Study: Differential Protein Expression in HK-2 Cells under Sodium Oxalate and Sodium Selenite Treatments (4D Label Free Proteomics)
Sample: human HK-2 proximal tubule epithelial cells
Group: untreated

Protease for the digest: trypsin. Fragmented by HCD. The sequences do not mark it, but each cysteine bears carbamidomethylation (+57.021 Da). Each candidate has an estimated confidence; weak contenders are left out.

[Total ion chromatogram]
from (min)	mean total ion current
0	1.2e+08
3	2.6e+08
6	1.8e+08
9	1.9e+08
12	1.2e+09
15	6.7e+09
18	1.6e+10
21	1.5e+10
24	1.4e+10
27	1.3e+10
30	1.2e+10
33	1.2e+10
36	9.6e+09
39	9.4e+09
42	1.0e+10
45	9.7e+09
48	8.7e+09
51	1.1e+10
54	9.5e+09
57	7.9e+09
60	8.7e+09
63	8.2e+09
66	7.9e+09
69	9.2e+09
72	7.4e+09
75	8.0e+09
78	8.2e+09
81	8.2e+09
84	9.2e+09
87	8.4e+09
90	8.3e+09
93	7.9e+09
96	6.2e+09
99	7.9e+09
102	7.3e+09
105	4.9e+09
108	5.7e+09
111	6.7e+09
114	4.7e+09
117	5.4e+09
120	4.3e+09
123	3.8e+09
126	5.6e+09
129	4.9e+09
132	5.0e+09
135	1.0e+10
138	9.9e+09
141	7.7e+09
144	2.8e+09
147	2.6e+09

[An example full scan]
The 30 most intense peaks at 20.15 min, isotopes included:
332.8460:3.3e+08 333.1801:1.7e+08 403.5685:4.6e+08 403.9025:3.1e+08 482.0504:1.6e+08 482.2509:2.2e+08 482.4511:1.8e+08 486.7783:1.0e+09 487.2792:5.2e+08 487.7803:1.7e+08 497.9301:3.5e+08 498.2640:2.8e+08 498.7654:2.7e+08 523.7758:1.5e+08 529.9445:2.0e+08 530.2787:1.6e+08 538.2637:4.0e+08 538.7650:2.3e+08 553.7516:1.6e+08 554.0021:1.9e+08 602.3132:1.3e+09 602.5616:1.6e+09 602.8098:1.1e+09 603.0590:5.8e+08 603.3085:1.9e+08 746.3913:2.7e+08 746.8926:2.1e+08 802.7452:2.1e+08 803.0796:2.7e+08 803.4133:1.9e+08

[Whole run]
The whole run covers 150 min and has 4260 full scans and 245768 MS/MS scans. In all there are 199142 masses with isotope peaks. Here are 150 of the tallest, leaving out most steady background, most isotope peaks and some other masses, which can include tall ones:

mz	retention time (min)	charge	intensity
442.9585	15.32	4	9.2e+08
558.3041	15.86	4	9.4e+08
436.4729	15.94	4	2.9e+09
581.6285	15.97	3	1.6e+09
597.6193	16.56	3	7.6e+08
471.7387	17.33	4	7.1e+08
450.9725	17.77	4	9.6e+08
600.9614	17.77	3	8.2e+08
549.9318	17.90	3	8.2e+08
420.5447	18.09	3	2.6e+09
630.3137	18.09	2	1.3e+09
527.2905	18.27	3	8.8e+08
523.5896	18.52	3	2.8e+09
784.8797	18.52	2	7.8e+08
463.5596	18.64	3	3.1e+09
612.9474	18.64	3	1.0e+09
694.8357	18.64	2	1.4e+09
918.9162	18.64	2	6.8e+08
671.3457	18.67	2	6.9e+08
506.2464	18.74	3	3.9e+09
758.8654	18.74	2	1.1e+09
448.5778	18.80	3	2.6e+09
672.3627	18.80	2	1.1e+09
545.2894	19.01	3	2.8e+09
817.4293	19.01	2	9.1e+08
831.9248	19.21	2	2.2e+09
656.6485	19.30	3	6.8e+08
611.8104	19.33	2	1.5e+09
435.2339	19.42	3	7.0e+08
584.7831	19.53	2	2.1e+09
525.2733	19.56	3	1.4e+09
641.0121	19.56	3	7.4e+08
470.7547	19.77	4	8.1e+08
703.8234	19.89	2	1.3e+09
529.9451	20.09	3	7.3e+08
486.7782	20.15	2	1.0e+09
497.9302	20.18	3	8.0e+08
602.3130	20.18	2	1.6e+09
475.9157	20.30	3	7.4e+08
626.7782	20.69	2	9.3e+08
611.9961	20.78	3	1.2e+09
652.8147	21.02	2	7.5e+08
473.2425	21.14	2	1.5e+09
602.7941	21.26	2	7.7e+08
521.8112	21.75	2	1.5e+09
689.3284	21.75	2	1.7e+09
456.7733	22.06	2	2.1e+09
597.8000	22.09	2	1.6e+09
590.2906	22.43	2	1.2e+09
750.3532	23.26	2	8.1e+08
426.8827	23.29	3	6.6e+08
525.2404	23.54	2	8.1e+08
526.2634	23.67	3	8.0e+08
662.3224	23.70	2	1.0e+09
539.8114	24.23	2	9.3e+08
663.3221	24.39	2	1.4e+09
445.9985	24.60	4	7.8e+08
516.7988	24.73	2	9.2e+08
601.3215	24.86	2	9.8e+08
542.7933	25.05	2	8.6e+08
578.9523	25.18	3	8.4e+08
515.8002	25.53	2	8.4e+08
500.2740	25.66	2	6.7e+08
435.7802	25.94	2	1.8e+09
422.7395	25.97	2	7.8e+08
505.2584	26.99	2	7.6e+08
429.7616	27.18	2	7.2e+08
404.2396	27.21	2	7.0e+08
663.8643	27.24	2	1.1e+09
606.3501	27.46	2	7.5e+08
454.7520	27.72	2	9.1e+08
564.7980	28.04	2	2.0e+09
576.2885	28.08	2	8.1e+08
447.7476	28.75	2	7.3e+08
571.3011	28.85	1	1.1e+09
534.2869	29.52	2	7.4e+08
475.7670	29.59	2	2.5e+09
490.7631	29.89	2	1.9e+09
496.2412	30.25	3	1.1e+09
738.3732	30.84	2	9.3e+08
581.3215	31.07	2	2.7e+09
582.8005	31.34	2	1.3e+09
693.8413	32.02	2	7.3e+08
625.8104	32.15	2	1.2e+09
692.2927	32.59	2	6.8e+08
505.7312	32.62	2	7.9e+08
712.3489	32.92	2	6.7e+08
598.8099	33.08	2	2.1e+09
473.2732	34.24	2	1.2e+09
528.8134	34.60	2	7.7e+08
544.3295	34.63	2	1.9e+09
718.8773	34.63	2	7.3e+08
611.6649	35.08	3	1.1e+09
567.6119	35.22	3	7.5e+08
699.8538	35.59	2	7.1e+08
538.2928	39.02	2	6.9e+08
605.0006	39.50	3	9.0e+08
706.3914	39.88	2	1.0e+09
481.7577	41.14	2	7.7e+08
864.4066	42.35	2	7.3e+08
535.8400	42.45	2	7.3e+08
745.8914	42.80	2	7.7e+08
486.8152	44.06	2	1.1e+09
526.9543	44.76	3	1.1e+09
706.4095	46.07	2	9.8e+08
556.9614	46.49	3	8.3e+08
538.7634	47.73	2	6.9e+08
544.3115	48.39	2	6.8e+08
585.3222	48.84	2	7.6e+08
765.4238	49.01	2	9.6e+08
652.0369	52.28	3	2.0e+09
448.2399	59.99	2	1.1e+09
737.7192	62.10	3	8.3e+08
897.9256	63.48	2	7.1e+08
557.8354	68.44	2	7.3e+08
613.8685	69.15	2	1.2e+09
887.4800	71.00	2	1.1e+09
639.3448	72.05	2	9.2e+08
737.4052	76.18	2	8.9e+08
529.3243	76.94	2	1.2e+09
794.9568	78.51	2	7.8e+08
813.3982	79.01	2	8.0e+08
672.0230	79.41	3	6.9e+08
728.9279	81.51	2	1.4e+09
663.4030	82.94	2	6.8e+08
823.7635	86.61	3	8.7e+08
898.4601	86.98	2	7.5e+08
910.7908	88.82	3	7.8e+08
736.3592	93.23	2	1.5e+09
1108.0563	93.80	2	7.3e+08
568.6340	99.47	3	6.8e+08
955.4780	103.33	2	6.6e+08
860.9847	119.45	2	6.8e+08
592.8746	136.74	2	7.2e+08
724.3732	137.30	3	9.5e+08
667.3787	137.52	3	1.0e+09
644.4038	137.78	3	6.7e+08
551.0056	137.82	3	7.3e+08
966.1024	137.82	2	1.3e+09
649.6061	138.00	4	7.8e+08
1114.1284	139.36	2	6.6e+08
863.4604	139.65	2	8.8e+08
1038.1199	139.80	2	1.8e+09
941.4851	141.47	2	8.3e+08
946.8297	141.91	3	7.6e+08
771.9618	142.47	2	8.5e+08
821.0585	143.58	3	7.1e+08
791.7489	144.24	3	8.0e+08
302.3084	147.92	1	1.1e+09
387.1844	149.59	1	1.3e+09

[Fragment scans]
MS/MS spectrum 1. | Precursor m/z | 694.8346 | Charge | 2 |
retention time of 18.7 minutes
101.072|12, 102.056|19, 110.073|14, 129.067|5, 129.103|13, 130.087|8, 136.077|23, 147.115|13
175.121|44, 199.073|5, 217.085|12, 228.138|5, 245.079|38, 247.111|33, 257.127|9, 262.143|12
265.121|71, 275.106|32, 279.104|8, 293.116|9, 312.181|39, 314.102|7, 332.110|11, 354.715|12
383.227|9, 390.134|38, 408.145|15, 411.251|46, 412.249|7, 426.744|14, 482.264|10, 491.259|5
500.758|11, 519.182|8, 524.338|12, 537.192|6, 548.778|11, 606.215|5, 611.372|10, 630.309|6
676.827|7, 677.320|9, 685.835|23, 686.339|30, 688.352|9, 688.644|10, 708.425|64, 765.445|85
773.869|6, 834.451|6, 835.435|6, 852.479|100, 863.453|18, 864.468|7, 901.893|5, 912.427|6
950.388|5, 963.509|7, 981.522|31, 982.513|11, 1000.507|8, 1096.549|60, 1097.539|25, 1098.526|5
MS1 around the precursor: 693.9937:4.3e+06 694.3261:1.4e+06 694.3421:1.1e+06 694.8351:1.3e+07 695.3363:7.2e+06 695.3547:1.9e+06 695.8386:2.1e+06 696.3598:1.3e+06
Peptide call: EYDESGPSIVHR
Match confidence: 99%
Competing matches: none in contention
Marked peaks: y1 +R (175.121); y2 +H (312.181); y3 +V (411.251); y4 +I (524.338); y5 +S (611.372); y6 +P (708.425); y6++ (354.715); y7 +G (765.445); y7++ (383.227); y8 +S (852.479); y8++ (426.744); y9 +E (981.522); y10 +D (1096.549); y10++ (548.778); y11++ +Y (630.309); b2 +EY (293.116); b3 +D (408.145); b4 +E (537.192); y9-H2O (963.509); y9-H2O++ (482.264); b2-H2O (275.106); b3-H2O (390.134); b4-H2O (519.182); b5-H2O (606.215); a1 (102.056); a2 (265.121); precursor-H2O++ (685.835); int(ES-H2O) (199.073); int(ES) (217.085); int(DE) (245.079); int(DES-H2O) (314.102); int(DES) (332.110); imm. H (110.073); imm. Y (136.077); precursor-H2O++ iso1 (686.339)

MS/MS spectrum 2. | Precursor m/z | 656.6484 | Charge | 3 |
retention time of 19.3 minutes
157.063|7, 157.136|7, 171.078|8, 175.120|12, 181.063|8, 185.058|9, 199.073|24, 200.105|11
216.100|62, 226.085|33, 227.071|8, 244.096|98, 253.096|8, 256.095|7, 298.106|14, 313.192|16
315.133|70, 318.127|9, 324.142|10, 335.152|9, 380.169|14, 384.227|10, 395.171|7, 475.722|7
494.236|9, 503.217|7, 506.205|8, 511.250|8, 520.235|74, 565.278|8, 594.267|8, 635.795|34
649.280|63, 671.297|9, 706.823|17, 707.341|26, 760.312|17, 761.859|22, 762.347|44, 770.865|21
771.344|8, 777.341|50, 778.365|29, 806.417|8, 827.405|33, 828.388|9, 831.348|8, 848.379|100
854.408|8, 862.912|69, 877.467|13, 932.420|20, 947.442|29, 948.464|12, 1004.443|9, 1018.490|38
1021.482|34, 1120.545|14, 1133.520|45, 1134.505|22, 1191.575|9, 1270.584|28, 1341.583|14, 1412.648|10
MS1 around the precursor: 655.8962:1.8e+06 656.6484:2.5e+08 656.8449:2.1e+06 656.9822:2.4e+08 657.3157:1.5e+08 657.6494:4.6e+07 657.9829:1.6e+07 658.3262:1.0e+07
Peptide call: NEAIQAAHDAVAQEGQCR
Match confidence: 99%
Competing matches: none in contention
Marked peaks: y1 +R (175.120); y2 +C (335.152); y4 +GQ (520.235); y5 +E (649.280); y6 +Q (777.341); y7 +A (848.379); y8 +V (947.442); y9 +A (1018.490); y10 +D (1133.520); y11 +H (1270.584); y11++ (635.795); y12 +A (1341.583); y12++ (671.297); y13 +A (1412.648); y13++ (706.823); y14++ +Q (770.865); y15++ +I (827.405); y16++ +A (862.912); b2 +NE (244.096); b3 +A (315.133); b9++ (475.722); b10 +A (1021.482); b10++ (511.250); b11 +V (1120.545); b12 +A (1191.575); y2-NH3 (318.127); y4-NH3 (503.217); y6-NH3 (760.312); y6-H2O++ (380.169); y7-NH3 (831.348); y14-H2O++ (761.859); y14-NH3++ (762.347); y16-NH3++ (854.408); b2-H2O (226.085); b2-NH3 (227.071); b3-NH3 (298.106); b9-H2O (932.420); b10-NH3 (1004.443); a2 (216.100); int(QA) (200.105); int(HD) (253.096); int(AIQ) (313.192); int(AIQA) (384.227); int(AAHD) (395.171)

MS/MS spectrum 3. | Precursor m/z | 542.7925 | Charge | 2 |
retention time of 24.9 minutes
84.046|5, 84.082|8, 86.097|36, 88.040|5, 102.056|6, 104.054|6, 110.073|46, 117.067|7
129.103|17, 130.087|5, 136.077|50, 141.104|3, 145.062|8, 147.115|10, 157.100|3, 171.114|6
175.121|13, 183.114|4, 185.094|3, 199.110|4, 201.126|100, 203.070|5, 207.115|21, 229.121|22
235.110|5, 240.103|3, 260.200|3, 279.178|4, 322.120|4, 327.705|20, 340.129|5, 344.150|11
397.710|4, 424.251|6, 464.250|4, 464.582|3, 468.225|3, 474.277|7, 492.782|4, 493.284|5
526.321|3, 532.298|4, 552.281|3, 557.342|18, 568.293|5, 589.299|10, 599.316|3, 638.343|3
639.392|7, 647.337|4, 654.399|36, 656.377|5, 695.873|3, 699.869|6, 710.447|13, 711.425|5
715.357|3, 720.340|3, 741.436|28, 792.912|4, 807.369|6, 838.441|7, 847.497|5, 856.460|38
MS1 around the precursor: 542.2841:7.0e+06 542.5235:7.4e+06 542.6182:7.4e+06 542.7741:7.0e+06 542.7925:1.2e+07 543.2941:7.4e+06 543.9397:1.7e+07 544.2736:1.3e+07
Peptide call: DIDSPPITAR
Match confidence: 99%
Competing matches: none in contention
Marked peaks: y1 +R (175.121); y5 (557.342); y5++ (279.178); y6 +P (654.399); y6++ (327.705); y7 +S (741.436); y8 +D (856.460); b2 +DI (229.121); b3 +D (344.150); y8-H2O (838.441); a1 (88.040); a2 (201.126); int(SP-CO) (157.100); int(SP) (185.094); int(DS) (203.070); imm. L/I (86.097)

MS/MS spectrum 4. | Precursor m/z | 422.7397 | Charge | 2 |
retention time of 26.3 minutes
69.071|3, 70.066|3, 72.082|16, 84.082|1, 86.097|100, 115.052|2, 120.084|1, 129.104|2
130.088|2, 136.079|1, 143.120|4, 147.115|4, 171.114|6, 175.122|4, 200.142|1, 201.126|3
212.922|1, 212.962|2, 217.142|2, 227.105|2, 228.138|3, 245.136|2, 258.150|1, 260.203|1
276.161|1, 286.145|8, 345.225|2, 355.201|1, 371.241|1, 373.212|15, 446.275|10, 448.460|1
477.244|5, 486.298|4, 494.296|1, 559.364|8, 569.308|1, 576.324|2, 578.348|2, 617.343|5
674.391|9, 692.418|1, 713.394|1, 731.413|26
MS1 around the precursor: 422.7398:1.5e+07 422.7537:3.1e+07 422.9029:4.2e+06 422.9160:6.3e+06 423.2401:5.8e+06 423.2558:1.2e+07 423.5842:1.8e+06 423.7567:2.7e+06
Peptide call: GGIMLPEK
Match confidence: 99%
Competing matches: none in contention
Marked peaks: y1 +K (147.115); y2 +E (276.161); y3 +P (373.212); y4 +L (486.298); y5 +M (617.343); b2 +GG (115.052); b3 +I (228.138); y1-H2O (129.104); y1-NH3 (130.088); y2-H2O (258.150); y3-H2O (355.201); y6-NH3 (713.394); a3 (200.142); int(GI-CO) (143.120); int(GI) (171.114); int(IM-CO) (217.142); int(PE) (227.105); int(IM) (245.136); imm. P (70.066); imm. K-NH3 (84.082); imm. L/I (86.097)

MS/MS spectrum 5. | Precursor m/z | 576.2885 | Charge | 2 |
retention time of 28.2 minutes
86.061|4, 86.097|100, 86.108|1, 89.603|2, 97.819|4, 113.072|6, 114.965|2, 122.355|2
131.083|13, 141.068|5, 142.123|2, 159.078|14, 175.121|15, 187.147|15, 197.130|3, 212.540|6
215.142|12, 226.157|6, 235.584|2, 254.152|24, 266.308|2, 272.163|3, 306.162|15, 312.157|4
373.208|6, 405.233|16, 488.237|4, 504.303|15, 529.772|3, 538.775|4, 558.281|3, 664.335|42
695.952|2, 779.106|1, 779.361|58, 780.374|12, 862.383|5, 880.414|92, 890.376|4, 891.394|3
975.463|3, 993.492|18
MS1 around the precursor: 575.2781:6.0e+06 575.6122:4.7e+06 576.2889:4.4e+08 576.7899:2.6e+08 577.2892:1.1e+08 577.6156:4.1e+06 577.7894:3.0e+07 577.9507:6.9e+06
Peptide call: GTLTDCVVMR
Match confidence: 99%
Competing matches: none in contention
Marked peaks: y1 +R (175.121); y2 +M (306.162); y3 +V (405.233); y4 +V (504.303); y5 +C (664.335); y6 +D (779.361); y7 +T (880.414); y8 +L (993.492); b2 +GT (159.078); b3 +L (272.163); b4 +T (373.208); b5 +D (488.237); y9-H2O++ (538.775); b2-H2O (141.068); b3-H2O (254.152); a2 (131.083); int(TL-CO) (187.147); int(TL-H2O) (197.130); int(TL) (215.142); imm. L/I (86.097)

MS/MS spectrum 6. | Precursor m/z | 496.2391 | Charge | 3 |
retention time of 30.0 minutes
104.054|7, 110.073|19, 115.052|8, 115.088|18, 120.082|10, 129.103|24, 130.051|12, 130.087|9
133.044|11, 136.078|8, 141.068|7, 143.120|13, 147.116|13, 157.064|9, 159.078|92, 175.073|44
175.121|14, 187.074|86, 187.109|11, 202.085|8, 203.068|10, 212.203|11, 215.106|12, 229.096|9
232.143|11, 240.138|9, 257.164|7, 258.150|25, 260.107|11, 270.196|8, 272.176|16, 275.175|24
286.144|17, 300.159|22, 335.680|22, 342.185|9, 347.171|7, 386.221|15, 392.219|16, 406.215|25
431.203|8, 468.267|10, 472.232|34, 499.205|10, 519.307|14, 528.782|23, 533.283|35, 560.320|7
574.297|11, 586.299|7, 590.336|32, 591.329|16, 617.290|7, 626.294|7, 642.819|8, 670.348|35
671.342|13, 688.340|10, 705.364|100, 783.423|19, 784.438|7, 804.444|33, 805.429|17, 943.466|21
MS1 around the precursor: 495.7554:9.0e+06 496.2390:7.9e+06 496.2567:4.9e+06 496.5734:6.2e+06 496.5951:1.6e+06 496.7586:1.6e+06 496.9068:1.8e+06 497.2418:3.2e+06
Peptide call: DSNNLCLHFNPR
Match confidence: 99%
Competing matches: none in contention
Marked peaks: y1 +R (175.121); y2 +P (272.176); y3 +N (386.221); y4 +F (533.283); y5 +H (670.348); y5++ (335.680); y6 +L (783.423); y6++ (392.219); y7 +C (943.466); y7++ (472.232); y8++ +L (528.782); y10++ +NN (642.819); b2 +DS (203.068); a2 (175.073); imm. H (110.073); imm. F (120.082); imm. C(cam) (133.044)

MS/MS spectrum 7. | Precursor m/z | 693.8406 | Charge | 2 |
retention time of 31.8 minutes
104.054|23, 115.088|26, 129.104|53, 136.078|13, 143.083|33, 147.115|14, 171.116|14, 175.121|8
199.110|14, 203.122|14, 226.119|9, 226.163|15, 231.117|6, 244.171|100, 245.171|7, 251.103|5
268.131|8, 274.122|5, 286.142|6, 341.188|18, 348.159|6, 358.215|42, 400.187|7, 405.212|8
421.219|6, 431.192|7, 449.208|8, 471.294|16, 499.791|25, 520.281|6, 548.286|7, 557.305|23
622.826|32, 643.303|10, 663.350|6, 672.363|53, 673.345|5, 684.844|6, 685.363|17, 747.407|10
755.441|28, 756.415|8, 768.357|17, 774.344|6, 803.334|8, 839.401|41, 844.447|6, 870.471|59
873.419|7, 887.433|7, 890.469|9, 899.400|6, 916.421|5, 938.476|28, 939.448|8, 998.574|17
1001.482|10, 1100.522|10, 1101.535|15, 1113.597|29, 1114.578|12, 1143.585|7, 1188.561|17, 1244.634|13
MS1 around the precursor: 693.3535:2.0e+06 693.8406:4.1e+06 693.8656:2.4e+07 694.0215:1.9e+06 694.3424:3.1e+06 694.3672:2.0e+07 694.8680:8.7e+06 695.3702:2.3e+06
Peptide call: TPSYVAFTDTER
Match confidence: 99%
Competing matches: none in contention
Marked peaks: y1 +R (175.121); y3 +TE (405.212); y6 +FTD (768.357); y7 +A (839.401); y8 +V (938.476); y9 +Y (1101.535); y10 +S (1188.561); y11++ +P (643.303); b2 +TP (199.110); b3 +S (286.142); b4 +Y (449.208); b5 +V (548.286); b3-H2O (268.131); b4-H2O (431.192); a2 (171.116); a5 (520.281); precursor-H2O++ (684.844); imm. Y (136.078)

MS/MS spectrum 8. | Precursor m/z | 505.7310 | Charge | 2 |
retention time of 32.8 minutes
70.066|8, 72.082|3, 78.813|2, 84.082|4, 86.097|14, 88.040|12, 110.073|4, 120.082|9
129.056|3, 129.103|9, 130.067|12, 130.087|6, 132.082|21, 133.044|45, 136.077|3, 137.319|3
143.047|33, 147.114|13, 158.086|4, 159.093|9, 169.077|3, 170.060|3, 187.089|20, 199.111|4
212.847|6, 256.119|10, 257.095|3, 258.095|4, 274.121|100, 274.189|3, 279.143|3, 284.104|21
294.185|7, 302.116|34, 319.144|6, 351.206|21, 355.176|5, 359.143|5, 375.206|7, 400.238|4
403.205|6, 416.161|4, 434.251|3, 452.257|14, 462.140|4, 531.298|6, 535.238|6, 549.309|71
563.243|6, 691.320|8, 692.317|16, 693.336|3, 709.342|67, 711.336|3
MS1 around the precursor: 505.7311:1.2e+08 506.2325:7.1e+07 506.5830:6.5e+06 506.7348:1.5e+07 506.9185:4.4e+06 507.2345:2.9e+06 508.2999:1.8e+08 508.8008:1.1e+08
Peptide call: DWCPTGFK
Match confidence: 99%
Competing matches: none in contention
Marked peaks: y1 +K (147.114); y2 +F (294.185); y3 +G (351.206); y4 +T (452.257); y5 +P (549.309); y6 +C (709.342); y6++ (355.176); b2 +DW (302.116); y1-H2O (129.103); y1-NH3 (130.087); y5-H2O (531.298); y6-NH3 (692.317); b2-H2O (284.104); a1 (88.040); a2 (274.121); int(PT) (199.111); int(CP) (258.095); int(CPT) (359.143); int(PTGF) (403.205); imm. P (70.066); imm. K-NH3 (84.082); imm. F (120.082); imm. C(cam) (133.044); imm. W (159.093)

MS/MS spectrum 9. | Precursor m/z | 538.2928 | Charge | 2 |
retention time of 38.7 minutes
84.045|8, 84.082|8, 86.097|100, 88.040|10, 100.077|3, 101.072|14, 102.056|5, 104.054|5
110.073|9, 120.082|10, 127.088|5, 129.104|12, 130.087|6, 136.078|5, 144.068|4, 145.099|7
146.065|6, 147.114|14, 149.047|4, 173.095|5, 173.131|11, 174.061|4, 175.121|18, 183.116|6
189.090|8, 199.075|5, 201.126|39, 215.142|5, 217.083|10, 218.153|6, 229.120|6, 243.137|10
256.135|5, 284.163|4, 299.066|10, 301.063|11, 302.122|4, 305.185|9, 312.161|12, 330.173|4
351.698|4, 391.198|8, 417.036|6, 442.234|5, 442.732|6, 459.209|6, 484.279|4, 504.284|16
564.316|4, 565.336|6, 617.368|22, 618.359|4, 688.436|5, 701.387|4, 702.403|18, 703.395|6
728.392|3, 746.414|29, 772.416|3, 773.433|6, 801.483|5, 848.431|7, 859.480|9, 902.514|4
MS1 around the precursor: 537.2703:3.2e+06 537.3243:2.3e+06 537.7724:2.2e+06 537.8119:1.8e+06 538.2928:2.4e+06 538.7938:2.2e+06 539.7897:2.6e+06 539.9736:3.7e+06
Peptide call: DTIEIITDR
Match confidence: 99%
Competing matches: none in contention
Marked peaks: y1 +R (175.121); y3 +TD (391.198); y4 +I (504.284); y5 +I (617.368); y6 +E (746.414); b2 +DT (217.083); b3 +I (330.173); b4 +E (459.209); b2-H2O (199.075); b3-H2O (312.161); a1 (88.040); a2 (189.090); int(TI) (215.142); int(IE) (243.137); imm. E-H2O (84.045); imm. L/I (86.097); imm. E (102.056)

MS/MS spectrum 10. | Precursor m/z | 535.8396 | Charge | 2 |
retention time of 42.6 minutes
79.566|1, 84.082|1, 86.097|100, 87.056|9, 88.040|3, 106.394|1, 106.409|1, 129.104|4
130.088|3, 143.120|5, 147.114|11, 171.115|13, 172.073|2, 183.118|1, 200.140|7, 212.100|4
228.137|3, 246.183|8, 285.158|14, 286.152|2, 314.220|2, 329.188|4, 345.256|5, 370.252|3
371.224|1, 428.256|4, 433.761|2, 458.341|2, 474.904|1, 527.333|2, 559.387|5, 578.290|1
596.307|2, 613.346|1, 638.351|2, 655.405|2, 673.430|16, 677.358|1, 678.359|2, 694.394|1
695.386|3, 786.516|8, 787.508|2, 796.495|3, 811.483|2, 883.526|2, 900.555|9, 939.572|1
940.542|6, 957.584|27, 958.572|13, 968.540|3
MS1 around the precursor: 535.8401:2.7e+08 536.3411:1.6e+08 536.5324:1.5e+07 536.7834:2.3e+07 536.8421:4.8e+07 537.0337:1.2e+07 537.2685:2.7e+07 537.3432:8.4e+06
Peptide call: IGNLNTLVVK
Match confidence: 99%
Competing matches: none in contention
Marked peaks: y1 +K (147.114); y2 +V (246.183); y3 +V (345.256); y4 +L (458.341); y5 +T (559.387); y6 +N (673.430); y7 +L (786.516); y8 +N (900.555); y9 +G (957.584); b2 +IG (171.115); b3 +N (285.158); y1-H2O (129.104); y1-NH3 (130.088); y8-NH3 (883.526); y9-H2O (939.572); b6-NH3 (596.307); a2 (143.120); int(GN) (172.073); int(NL-CO) (200.140); int(NL) (228.137); int(LNT) (329.188); int(NTLV) (428.256); imm. K-NH3 (84.082); imm. L/I (86.097); imm. N (87.056)

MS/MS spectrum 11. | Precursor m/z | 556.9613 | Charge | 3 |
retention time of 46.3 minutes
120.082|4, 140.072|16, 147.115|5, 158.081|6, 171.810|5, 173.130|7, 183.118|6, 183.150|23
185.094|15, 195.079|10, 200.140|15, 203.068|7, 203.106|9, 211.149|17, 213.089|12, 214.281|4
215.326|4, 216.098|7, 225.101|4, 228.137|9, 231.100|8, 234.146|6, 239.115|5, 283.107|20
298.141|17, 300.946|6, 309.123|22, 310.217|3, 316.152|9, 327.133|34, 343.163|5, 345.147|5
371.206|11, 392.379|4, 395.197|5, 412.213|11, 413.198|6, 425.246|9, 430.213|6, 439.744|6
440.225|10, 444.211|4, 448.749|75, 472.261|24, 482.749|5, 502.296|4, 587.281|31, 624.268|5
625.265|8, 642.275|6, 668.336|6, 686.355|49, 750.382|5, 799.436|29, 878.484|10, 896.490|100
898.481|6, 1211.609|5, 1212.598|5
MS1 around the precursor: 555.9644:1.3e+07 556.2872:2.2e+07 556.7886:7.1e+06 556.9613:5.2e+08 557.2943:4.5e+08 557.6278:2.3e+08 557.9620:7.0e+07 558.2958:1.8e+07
Peptide call: ETNLDSLPLVDTHSK
Match confidence: 99%
Competing matches: none in contention
Marked peaks: y1 +K (147.115); y2 +S (234.146); y3 +H (371.206); y4 +T (472.261); y5 +D (587.281); y6 +V (686.355); y7 +L (799.436); y8 +P (896.490); y8++ (448.749); b2 +ET (231.100); b3 +N (345.147); y6-H2O (668.336); y8-H2O (878.484); y8-H2O++ (439.744); b2-H2O (213.089); b3-H2O (327.133); b4-H2O (440.225); b6-H2O (642.275); a2 (203.106); int(NL-CO) (200.140); int(DS) (203.068); int(TN) (216.098); int(HS) (225.101); int(NL) (228.137); int(TH) (239.115); int(LDS-H2O) (298.141); int(PLV) (310.217); int(LDS) (316.152); int(NLD) (343.163); int(PLVD) (425.246); int(TNLD) (444.211)

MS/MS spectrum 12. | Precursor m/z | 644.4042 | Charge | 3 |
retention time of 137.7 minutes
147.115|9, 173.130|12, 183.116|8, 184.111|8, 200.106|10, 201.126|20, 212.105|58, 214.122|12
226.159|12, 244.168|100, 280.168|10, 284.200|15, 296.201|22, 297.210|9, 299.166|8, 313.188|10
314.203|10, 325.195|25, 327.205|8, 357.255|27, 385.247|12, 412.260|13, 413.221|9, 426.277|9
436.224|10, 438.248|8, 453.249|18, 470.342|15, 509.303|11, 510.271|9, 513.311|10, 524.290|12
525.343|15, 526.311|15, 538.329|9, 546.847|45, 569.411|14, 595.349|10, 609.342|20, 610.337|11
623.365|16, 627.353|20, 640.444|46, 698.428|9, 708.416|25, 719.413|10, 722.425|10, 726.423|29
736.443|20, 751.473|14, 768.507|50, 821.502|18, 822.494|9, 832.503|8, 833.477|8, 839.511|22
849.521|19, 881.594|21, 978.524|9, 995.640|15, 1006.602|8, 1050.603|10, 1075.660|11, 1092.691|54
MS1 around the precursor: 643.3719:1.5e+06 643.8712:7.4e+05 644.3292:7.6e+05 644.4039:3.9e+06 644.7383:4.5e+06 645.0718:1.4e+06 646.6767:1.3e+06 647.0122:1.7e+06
Peptide call: VTIAQGGVLPNIQAVLLPK
Match confidence: 99%
Competing matches: none in contention
Marked peaks: y1 +K (147.115); y2 +P (244.168); y3 +L (357.255); y4 +L (470.342); y5 +V (569.411); y6 +A (640.444); y7 +Q (768.507); y8 +I (881.594); y9 +N (995.640); y10 +P (1092.691); y10++ (546.847); b2 +VT (201.126); b4 +IA (385.247); b5 +Q (513.311); b7 +GG (627.353); b8 +V (726.423); b9 +L (839.511); b11 +PN (1050.603); y2-H2O (226.159); y7-NH3 (751.473); y10-NH3 (1075.660); y10-NH3++ (538.329); b2-H2O (183.116); b3-H2O (296.201); b7-H2O (609.342); b7-NH3 (610.337); b8-H2O (708.416); b9-H2O (821.502); b9-NH3 (822.494); a2 (173.130); a8 (698.428); int(PN-CO) (184.111); int(AQ) (200.106); int(PN) (212.105); int(GGV) (214.122); int(AVL) (284.200); int(IAQ) (313.188); int(GGVL) (327.205); int(IQAV) (412.260); int(PNIQ) (453.249); int(PNIQA) (524.290)

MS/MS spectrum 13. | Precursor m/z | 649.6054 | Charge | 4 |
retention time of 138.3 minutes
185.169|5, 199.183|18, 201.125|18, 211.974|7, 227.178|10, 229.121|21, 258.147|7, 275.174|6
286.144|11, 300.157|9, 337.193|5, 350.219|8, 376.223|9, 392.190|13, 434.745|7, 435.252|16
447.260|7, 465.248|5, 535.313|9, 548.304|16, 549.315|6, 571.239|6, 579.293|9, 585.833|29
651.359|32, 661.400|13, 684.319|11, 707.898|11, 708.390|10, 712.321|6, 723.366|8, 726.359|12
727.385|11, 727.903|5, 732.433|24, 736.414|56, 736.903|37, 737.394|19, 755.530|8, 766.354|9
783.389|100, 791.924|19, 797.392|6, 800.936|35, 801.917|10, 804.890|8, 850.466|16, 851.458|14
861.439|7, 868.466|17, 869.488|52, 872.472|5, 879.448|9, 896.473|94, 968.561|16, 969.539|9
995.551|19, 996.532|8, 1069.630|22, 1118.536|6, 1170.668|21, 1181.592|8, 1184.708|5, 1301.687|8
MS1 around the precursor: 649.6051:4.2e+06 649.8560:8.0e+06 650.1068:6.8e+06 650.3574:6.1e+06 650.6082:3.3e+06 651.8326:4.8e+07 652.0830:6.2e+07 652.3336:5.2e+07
Peptide call: VIHDNFGIVEGLMTTVHAITATQK
Match confidence: 99%
Competing matches: none in contention
Marked peaks: y2 +QK (275.174); y3 +T (376.223); y4 +A (447.260); y5 +T (548.304); y6 +I (661.400); y7 +A (732.433); y8 +H (869.488); y8++ (435.252); y9 +V (968.561); y10 +T (1069.630); y10++ (535.313); y11 +T (1170.668); y11++ (585.833); y12 +M (1301.687); y12++ (651.359); y13++ +L (707.898); y14++ +G (736.414); y15++ +E (800.936); y16++ +V (850.466); b3 +VIH (350.219); b4 +D (465.248); b5 +N (579.293); b6 +F (726.359); b7 +G (783.389); b7++ (392.190); b8 +I (896.473); b9 +V (995.551); b11 +EG (1181.592); y2-NH3 (258.147); y8-H2O (851.458); y14-H2O++ (727.385); y14-NH3++ (727.903); y15-H2O++ (791.924); b7-NH3 (766.354); b8-NH3 (879.448); a2 (185.169); int(TV) (201.125); int(VE) (229.121); int(VEG) (286.144); int(EGL) (300.157)

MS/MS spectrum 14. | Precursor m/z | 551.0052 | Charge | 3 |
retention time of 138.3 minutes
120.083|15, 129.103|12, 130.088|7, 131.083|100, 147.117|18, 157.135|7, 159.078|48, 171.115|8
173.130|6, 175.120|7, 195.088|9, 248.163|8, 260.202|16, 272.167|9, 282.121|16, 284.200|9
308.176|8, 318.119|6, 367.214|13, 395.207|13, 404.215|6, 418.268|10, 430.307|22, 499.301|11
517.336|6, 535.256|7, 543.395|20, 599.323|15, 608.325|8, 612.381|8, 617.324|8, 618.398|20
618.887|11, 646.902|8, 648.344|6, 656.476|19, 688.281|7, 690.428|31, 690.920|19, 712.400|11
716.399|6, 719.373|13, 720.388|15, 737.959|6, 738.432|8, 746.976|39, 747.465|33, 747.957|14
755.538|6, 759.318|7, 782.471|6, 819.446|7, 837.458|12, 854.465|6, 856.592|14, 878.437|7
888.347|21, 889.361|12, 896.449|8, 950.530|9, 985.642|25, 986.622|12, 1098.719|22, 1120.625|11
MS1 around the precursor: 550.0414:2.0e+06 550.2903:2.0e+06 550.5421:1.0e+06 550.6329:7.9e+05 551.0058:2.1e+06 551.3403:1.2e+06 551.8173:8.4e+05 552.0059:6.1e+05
Peptide call: SALSGHLETVILGLLK
Match confidence: 99%
Competing matches: none in contention
Marked peaks: y1 +K (147.117); y2 +L (260.202); y4 +GL (430.307); y5 +L (543.395); y6 +I (656.476); y7 +V (755.538); y8 +T (856.592); y9 +E (985.642); y10 +L (1098.719); y11++ +H (618.398); y12++ +G (646.902); y13++ +S (690.428); y14++ +L (746.976); y15++ +A (782.471); b2 +SA (159.078); b3 +L (272.167); b9 (896.449); y1-H2O (129.103); y1-NH3 (130.088); y14-H2O++ (737.959); y14-NH3++ (738.432); b6-H2O (535.256); b7-H2O (648.344); b9-H2O (878.437); a2 (131.083); int(LG) (171.115); int(GH) (195.088); int(SGH) (282.121); int(ILG) (284.200); int(GHL) (308.176); int(LSGH) (395.207)

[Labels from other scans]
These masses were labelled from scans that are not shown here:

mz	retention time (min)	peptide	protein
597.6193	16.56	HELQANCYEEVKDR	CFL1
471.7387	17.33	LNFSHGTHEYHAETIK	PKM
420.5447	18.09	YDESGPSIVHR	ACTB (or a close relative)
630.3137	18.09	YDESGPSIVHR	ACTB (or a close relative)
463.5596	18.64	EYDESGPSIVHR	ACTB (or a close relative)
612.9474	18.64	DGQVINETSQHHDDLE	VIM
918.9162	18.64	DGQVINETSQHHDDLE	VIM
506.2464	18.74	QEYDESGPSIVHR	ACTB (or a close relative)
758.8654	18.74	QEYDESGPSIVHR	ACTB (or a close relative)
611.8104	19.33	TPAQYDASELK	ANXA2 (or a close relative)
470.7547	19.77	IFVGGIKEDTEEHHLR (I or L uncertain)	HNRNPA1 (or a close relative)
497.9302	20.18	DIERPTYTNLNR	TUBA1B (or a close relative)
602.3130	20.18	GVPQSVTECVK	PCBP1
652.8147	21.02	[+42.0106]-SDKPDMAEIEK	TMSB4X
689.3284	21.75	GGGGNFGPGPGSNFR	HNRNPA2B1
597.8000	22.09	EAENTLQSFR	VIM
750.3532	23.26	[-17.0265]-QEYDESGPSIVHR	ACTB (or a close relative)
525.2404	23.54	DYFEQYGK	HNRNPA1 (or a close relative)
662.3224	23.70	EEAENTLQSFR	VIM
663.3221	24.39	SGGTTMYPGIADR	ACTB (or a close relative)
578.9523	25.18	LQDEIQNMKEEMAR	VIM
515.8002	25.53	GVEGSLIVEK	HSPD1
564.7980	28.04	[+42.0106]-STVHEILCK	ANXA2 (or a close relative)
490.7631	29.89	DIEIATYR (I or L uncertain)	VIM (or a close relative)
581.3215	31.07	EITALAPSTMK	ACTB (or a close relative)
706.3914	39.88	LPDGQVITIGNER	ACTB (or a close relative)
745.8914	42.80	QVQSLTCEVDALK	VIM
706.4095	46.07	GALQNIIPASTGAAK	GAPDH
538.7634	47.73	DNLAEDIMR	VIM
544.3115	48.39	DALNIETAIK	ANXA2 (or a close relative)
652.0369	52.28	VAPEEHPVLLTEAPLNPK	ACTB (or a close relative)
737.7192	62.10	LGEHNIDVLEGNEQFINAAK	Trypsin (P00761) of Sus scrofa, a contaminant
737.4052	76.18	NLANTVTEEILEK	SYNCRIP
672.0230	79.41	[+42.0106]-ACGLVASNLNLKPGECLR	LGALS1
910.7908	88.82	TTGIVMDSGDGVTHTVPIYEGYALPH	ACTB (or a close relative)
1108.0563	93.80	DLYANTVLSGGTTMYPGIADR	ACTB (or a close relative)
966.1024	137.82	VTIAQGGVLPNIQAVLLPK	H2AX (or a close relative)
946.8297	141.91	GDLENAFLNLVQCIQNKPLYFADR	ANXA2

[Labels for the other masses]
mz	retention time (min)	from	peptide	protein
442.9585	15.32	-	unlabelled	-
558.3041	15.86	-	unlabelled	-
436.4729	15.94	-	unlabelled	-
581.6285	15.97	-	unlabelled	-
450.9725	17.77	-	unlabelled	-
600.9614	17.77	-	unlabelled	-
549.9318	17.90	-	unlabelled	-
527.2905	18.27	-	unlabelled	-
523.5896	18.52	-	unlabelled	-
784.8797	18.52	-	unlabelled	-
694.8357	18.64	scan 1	EYDESGPSIVHR	ACTB (or a close relative)
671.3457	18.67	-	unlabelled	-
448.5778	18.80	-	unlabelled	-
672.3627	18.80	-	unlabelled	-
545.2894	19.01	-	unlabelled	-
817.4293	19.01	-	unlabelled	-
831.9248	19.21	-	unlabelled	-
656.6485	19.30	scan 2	NEAIQAAHDAVAQEGQCR	UCHL1
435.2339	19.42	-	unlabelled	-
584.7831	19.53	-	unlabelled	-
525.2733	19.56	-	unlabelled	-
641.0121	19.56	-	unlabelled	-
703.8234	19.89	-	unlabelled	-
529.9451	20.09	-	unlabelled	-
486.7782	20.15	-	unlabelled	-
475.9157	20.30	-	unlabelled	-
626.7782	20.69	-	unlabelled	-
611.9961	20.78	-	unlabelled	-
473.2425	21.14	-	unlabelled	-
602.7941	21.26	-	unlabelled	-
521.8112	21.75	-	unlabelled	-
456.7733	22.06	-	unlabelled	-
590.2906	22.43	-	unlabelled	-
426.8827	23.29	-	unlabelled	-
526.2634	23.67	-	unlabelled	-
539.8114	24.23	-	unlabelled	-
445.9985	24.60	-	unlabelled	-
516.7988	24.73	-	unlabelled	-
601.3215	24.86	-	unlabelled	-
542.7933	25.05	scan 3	DIDSPPITAR	PKM
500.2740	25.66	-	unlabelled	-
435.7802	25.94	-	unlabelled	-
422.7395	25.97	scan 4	GGIMLPEK	HSPE1
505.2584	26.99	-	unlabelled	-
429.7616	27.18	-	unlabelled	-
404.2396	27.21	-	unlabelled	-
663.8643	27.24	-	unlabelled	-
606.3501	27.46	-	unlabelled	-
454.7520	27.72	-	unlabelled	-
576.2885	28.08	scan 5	GTLTDCVVMR	HNRNPA1 (or a close relative)
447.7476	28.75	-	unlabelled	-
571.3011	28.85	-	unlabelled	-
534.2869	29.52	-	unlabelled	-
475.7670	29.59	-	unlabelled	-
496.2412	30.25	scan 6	DSNNLCLHFNPR	LGALS1
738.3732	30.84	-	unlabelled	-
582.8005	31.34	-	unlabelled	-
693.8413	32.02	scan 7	TPSYVAFTDTER	HSPA8 (or a close relative)
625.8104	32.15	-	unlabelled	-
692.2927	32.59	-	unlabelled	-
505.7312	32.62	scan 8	DWCPTGFK	TUBA1B (or a close relative)
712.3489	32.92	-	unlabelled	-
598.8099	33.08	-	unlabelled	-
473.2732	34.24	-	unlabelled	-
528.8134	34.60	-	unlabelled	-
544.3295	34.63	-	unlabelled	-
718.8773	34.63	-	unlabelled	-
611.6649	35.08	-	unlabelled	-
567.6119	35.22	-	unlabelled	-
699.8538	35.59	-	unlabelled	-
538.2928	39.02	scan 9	DTIEIITDR	HNRNPA2B1
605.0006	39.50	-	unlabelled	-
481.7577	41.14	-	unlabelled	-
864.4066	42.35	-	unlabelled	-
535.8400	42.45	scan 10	IGNLNTLVVK	HNRNPC (or a close relative)
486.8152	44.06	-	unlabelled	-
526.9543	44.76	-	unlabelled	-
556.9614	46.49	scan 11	ETNLDSLPLVDTHSK	VIM
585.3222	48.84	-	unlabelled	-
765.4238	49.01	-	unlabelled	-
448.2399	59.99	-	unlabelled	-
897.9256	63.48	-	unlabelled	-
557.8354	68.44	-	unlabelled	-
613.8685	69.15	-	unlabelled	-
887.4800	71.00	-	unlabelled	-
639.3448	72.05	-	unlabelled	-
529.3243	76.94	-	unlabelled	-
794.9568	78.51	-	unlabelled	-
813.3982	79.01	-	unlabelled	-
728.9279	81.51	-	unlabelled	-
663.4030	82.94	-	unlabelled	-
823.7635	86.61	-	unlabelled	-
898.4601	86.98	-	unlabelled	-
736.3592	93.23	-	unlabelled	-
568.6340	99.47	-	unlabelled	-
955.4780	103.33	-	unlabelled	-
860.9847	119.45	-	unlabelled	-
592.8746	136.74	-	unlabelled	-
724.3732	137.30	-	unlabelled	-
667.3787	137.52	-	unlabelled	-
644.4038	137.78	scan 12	VTIAQGGVLPNIQAVLLPK	H2AX (or a close relative)
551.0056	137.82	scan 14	SALSGHLETVILGLLK	ANXA2 (or a close relative)
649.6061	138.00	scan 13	VIHDNFGIVEGLMTTVHAITATQK	GAPDH
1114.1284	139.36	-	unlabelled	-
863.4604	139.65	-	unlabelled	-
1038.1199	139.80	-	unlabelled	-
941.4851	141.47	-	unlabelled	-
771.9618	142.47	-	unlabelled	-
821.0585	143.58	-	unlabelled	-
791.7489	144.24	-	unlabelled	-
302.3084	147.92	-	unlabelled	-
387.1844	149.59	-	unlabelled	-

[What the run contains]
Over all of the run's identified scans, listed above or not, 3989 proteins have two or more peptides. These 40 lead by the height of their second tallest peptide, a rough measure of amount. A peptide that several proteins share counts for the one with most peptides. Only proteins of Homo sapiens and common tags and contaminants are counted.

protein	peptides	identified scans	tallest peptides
Actin, cytoplasmic 1 (ACTB, P60709)	113	810	3.9e+09 3.1e+09 2.7e+09
Vimentin (VIM, P08670)	96	322	1.9e+09 1.6e+09 1.0e+09
Annexin A2 (ANXA2, P07355)	65	175	2.0e+09 1.5e+09 7.6e+08
60 kDa heat shock protein, mitochondrial (HSPD1, P10809)	107	526	8.9e+08 8.4e+08 6.7e+08
Heterogeneous nuclear ribonucleoprotein A1 (HNRNPA1, P09651)	51	160	8.1e+08 8.1e+08 8.1e+08
Tubulin alpha-1B chain (TUBA1B, P68363) (or a close relative)	83	188	8.0e+08 7.9e+08 6.4e+08
Glyceraldehyde-3-phosphate dehydrogenase (GAPDH, P04406)	70	221	9.8e+08 7.8e+08 5.2e+08
Pyruvate kinase PKM (PKM, P14618)	91	236	8.6e+08 7.1e+08 3.6e+08
Heterogeneous nuclear ribonucleoproteins A2/B1 (HNRNPA2B1, P22626)	46	135	1.7e+09 6.9e+08 5.9e+08
Galectin-1 (LGALS1, P09382)	30	77	1.1e+09 6.9e+08 2.6e+08
Heterogeneous nuclear ribonucleoproteins C1/C2 (HNRNPC, P07910)	41	109	7.3e+08 6.1e+08 5.0e+08
Thymosin beta-4 (TMSB4X, P62328)	6	12	7.5e+08 5.9e+08 7.7e+07
Trypsin (P00761, Sus scrofa), a common contaminant	24	113	8.3e+08 5.4e+08 6.8e+07
Heat shock cognate 71 kDa protein (HSPA8, P11142)	74	149	7.3e+08 5.3e+08 5.0e+08
Alpha-enolase (ENO1, P06733)	64	147	5.0e+08 4.9e+08 3.7e+08
Ubiquitin-ribosomal protein eS31 fusion protein (RPS27A, P62979)	19	56	6.5e+08 4.6e+08 3.3e+08
Aldo-keto reductase family 1 member B1 (AKR1B1, P15121)	35	79	4.8e+08 4.5e+08 3.5e+08
Neuroblast differentiation-associated protein AHNAK (AHNAK, Q09666)	345	566	6.0e+08 4.2e+08 3.1e+08
Profilin-1 (PFN1, P07737)	34	60	4.4e+08 4.1e+08 1.7e+08
Heat shock protein HSP 90-beta (HSP90AB1, P08238)	96	214	6.1e+08 4.0e+08 3.5e+08
Cofilin-1 (CFL1, P23528)	24	39	7.6e+08 4.0e+08 3.0e+08
Endoplasmic reticulum chaperone BiP (HSPA5, P11021)	92	245	3.9e+08 3.8e+08 3.5e+08
Elongation factor 1-alpha 1 (EEF1A1, P68104) (or a close relative)	49	186	5.0e+08 3.6e+08 3.3e+08
10 kDa heat shock protein, mitochondrial (HSPE1, P61604)	21	56	7.8e+08 3.5e+08 3.1e+08
Albumin (ALB, P02769, Bos taurus), a common contaminant	97	203	6.0e+08 3.4e+08 3.2e+08
14-3-3 protein zeta/delta (YWHAZ, P63104)	22	71	4.5e+08 3.4e+08 2.8e+08
Calmodulin-1 (CALM1, P0DP23)	22	54	3.5e+08 3.4e+08 1.6e+08
Glutaminase kidney isoform, mitochondrial (GLS, O94925)	98	219	4.4e+08 3.3e+08 2.7e+08
Heterogeneous nuclear ribonucleoprotein K (HNRNPK, P61978)	54	112	3.9e+08 3.3e+08 2.9e+08
Protein disulfide-isomerase (P4HB, P07237)	51	102	4.5e+08 3.3e+08 2.7e+08
Filamin-A (FLNA, P21333)	170	312	5.4e+08 3.2e+08 3.0e+08
Tubulin beta chain (TUBB, P07437)	75	170	5.1e+08 3.2e+08 3.1e+08
Heterogeneous nuclear ribonucleoprotein U (HNRNPU, Q00839)	57	120	3.3e+08 3.2e+08 2.7e+08
Serpin H1 (SERPINH1, P50454)	55	116	3.3e+08 3.2e+08 2.0e+08
Nucleophosmin (NPM1, P06748)	29	114	4.2e+08 3.1e+08 2.7e+08
Ubiquitin carboxyl-terminal hydrolase isozyme L1 (UCHL1, P09936)	29	65	6.8e+08 3.1e+08 1.8e+08
Superoxide dismutase [Mn], mitochondrial (SOD2, P04179)	36	98	5.6e+08 3.0e+08 2.2e+08
Peroxiredoxin-1 (PRDX1, Q06830)	22	62	4.4e+08 3.0e+08 2.7e+08
Heterogeneous nuclear ribonucleoprotein A3 (HNRNPA3, P51991)	34	76	5.4e+08 2.8e+08 2.7e+08
Prelamin-A/C (LMNA, P02545)	59	99	4.0e+08 2.7e+08 2.2e+08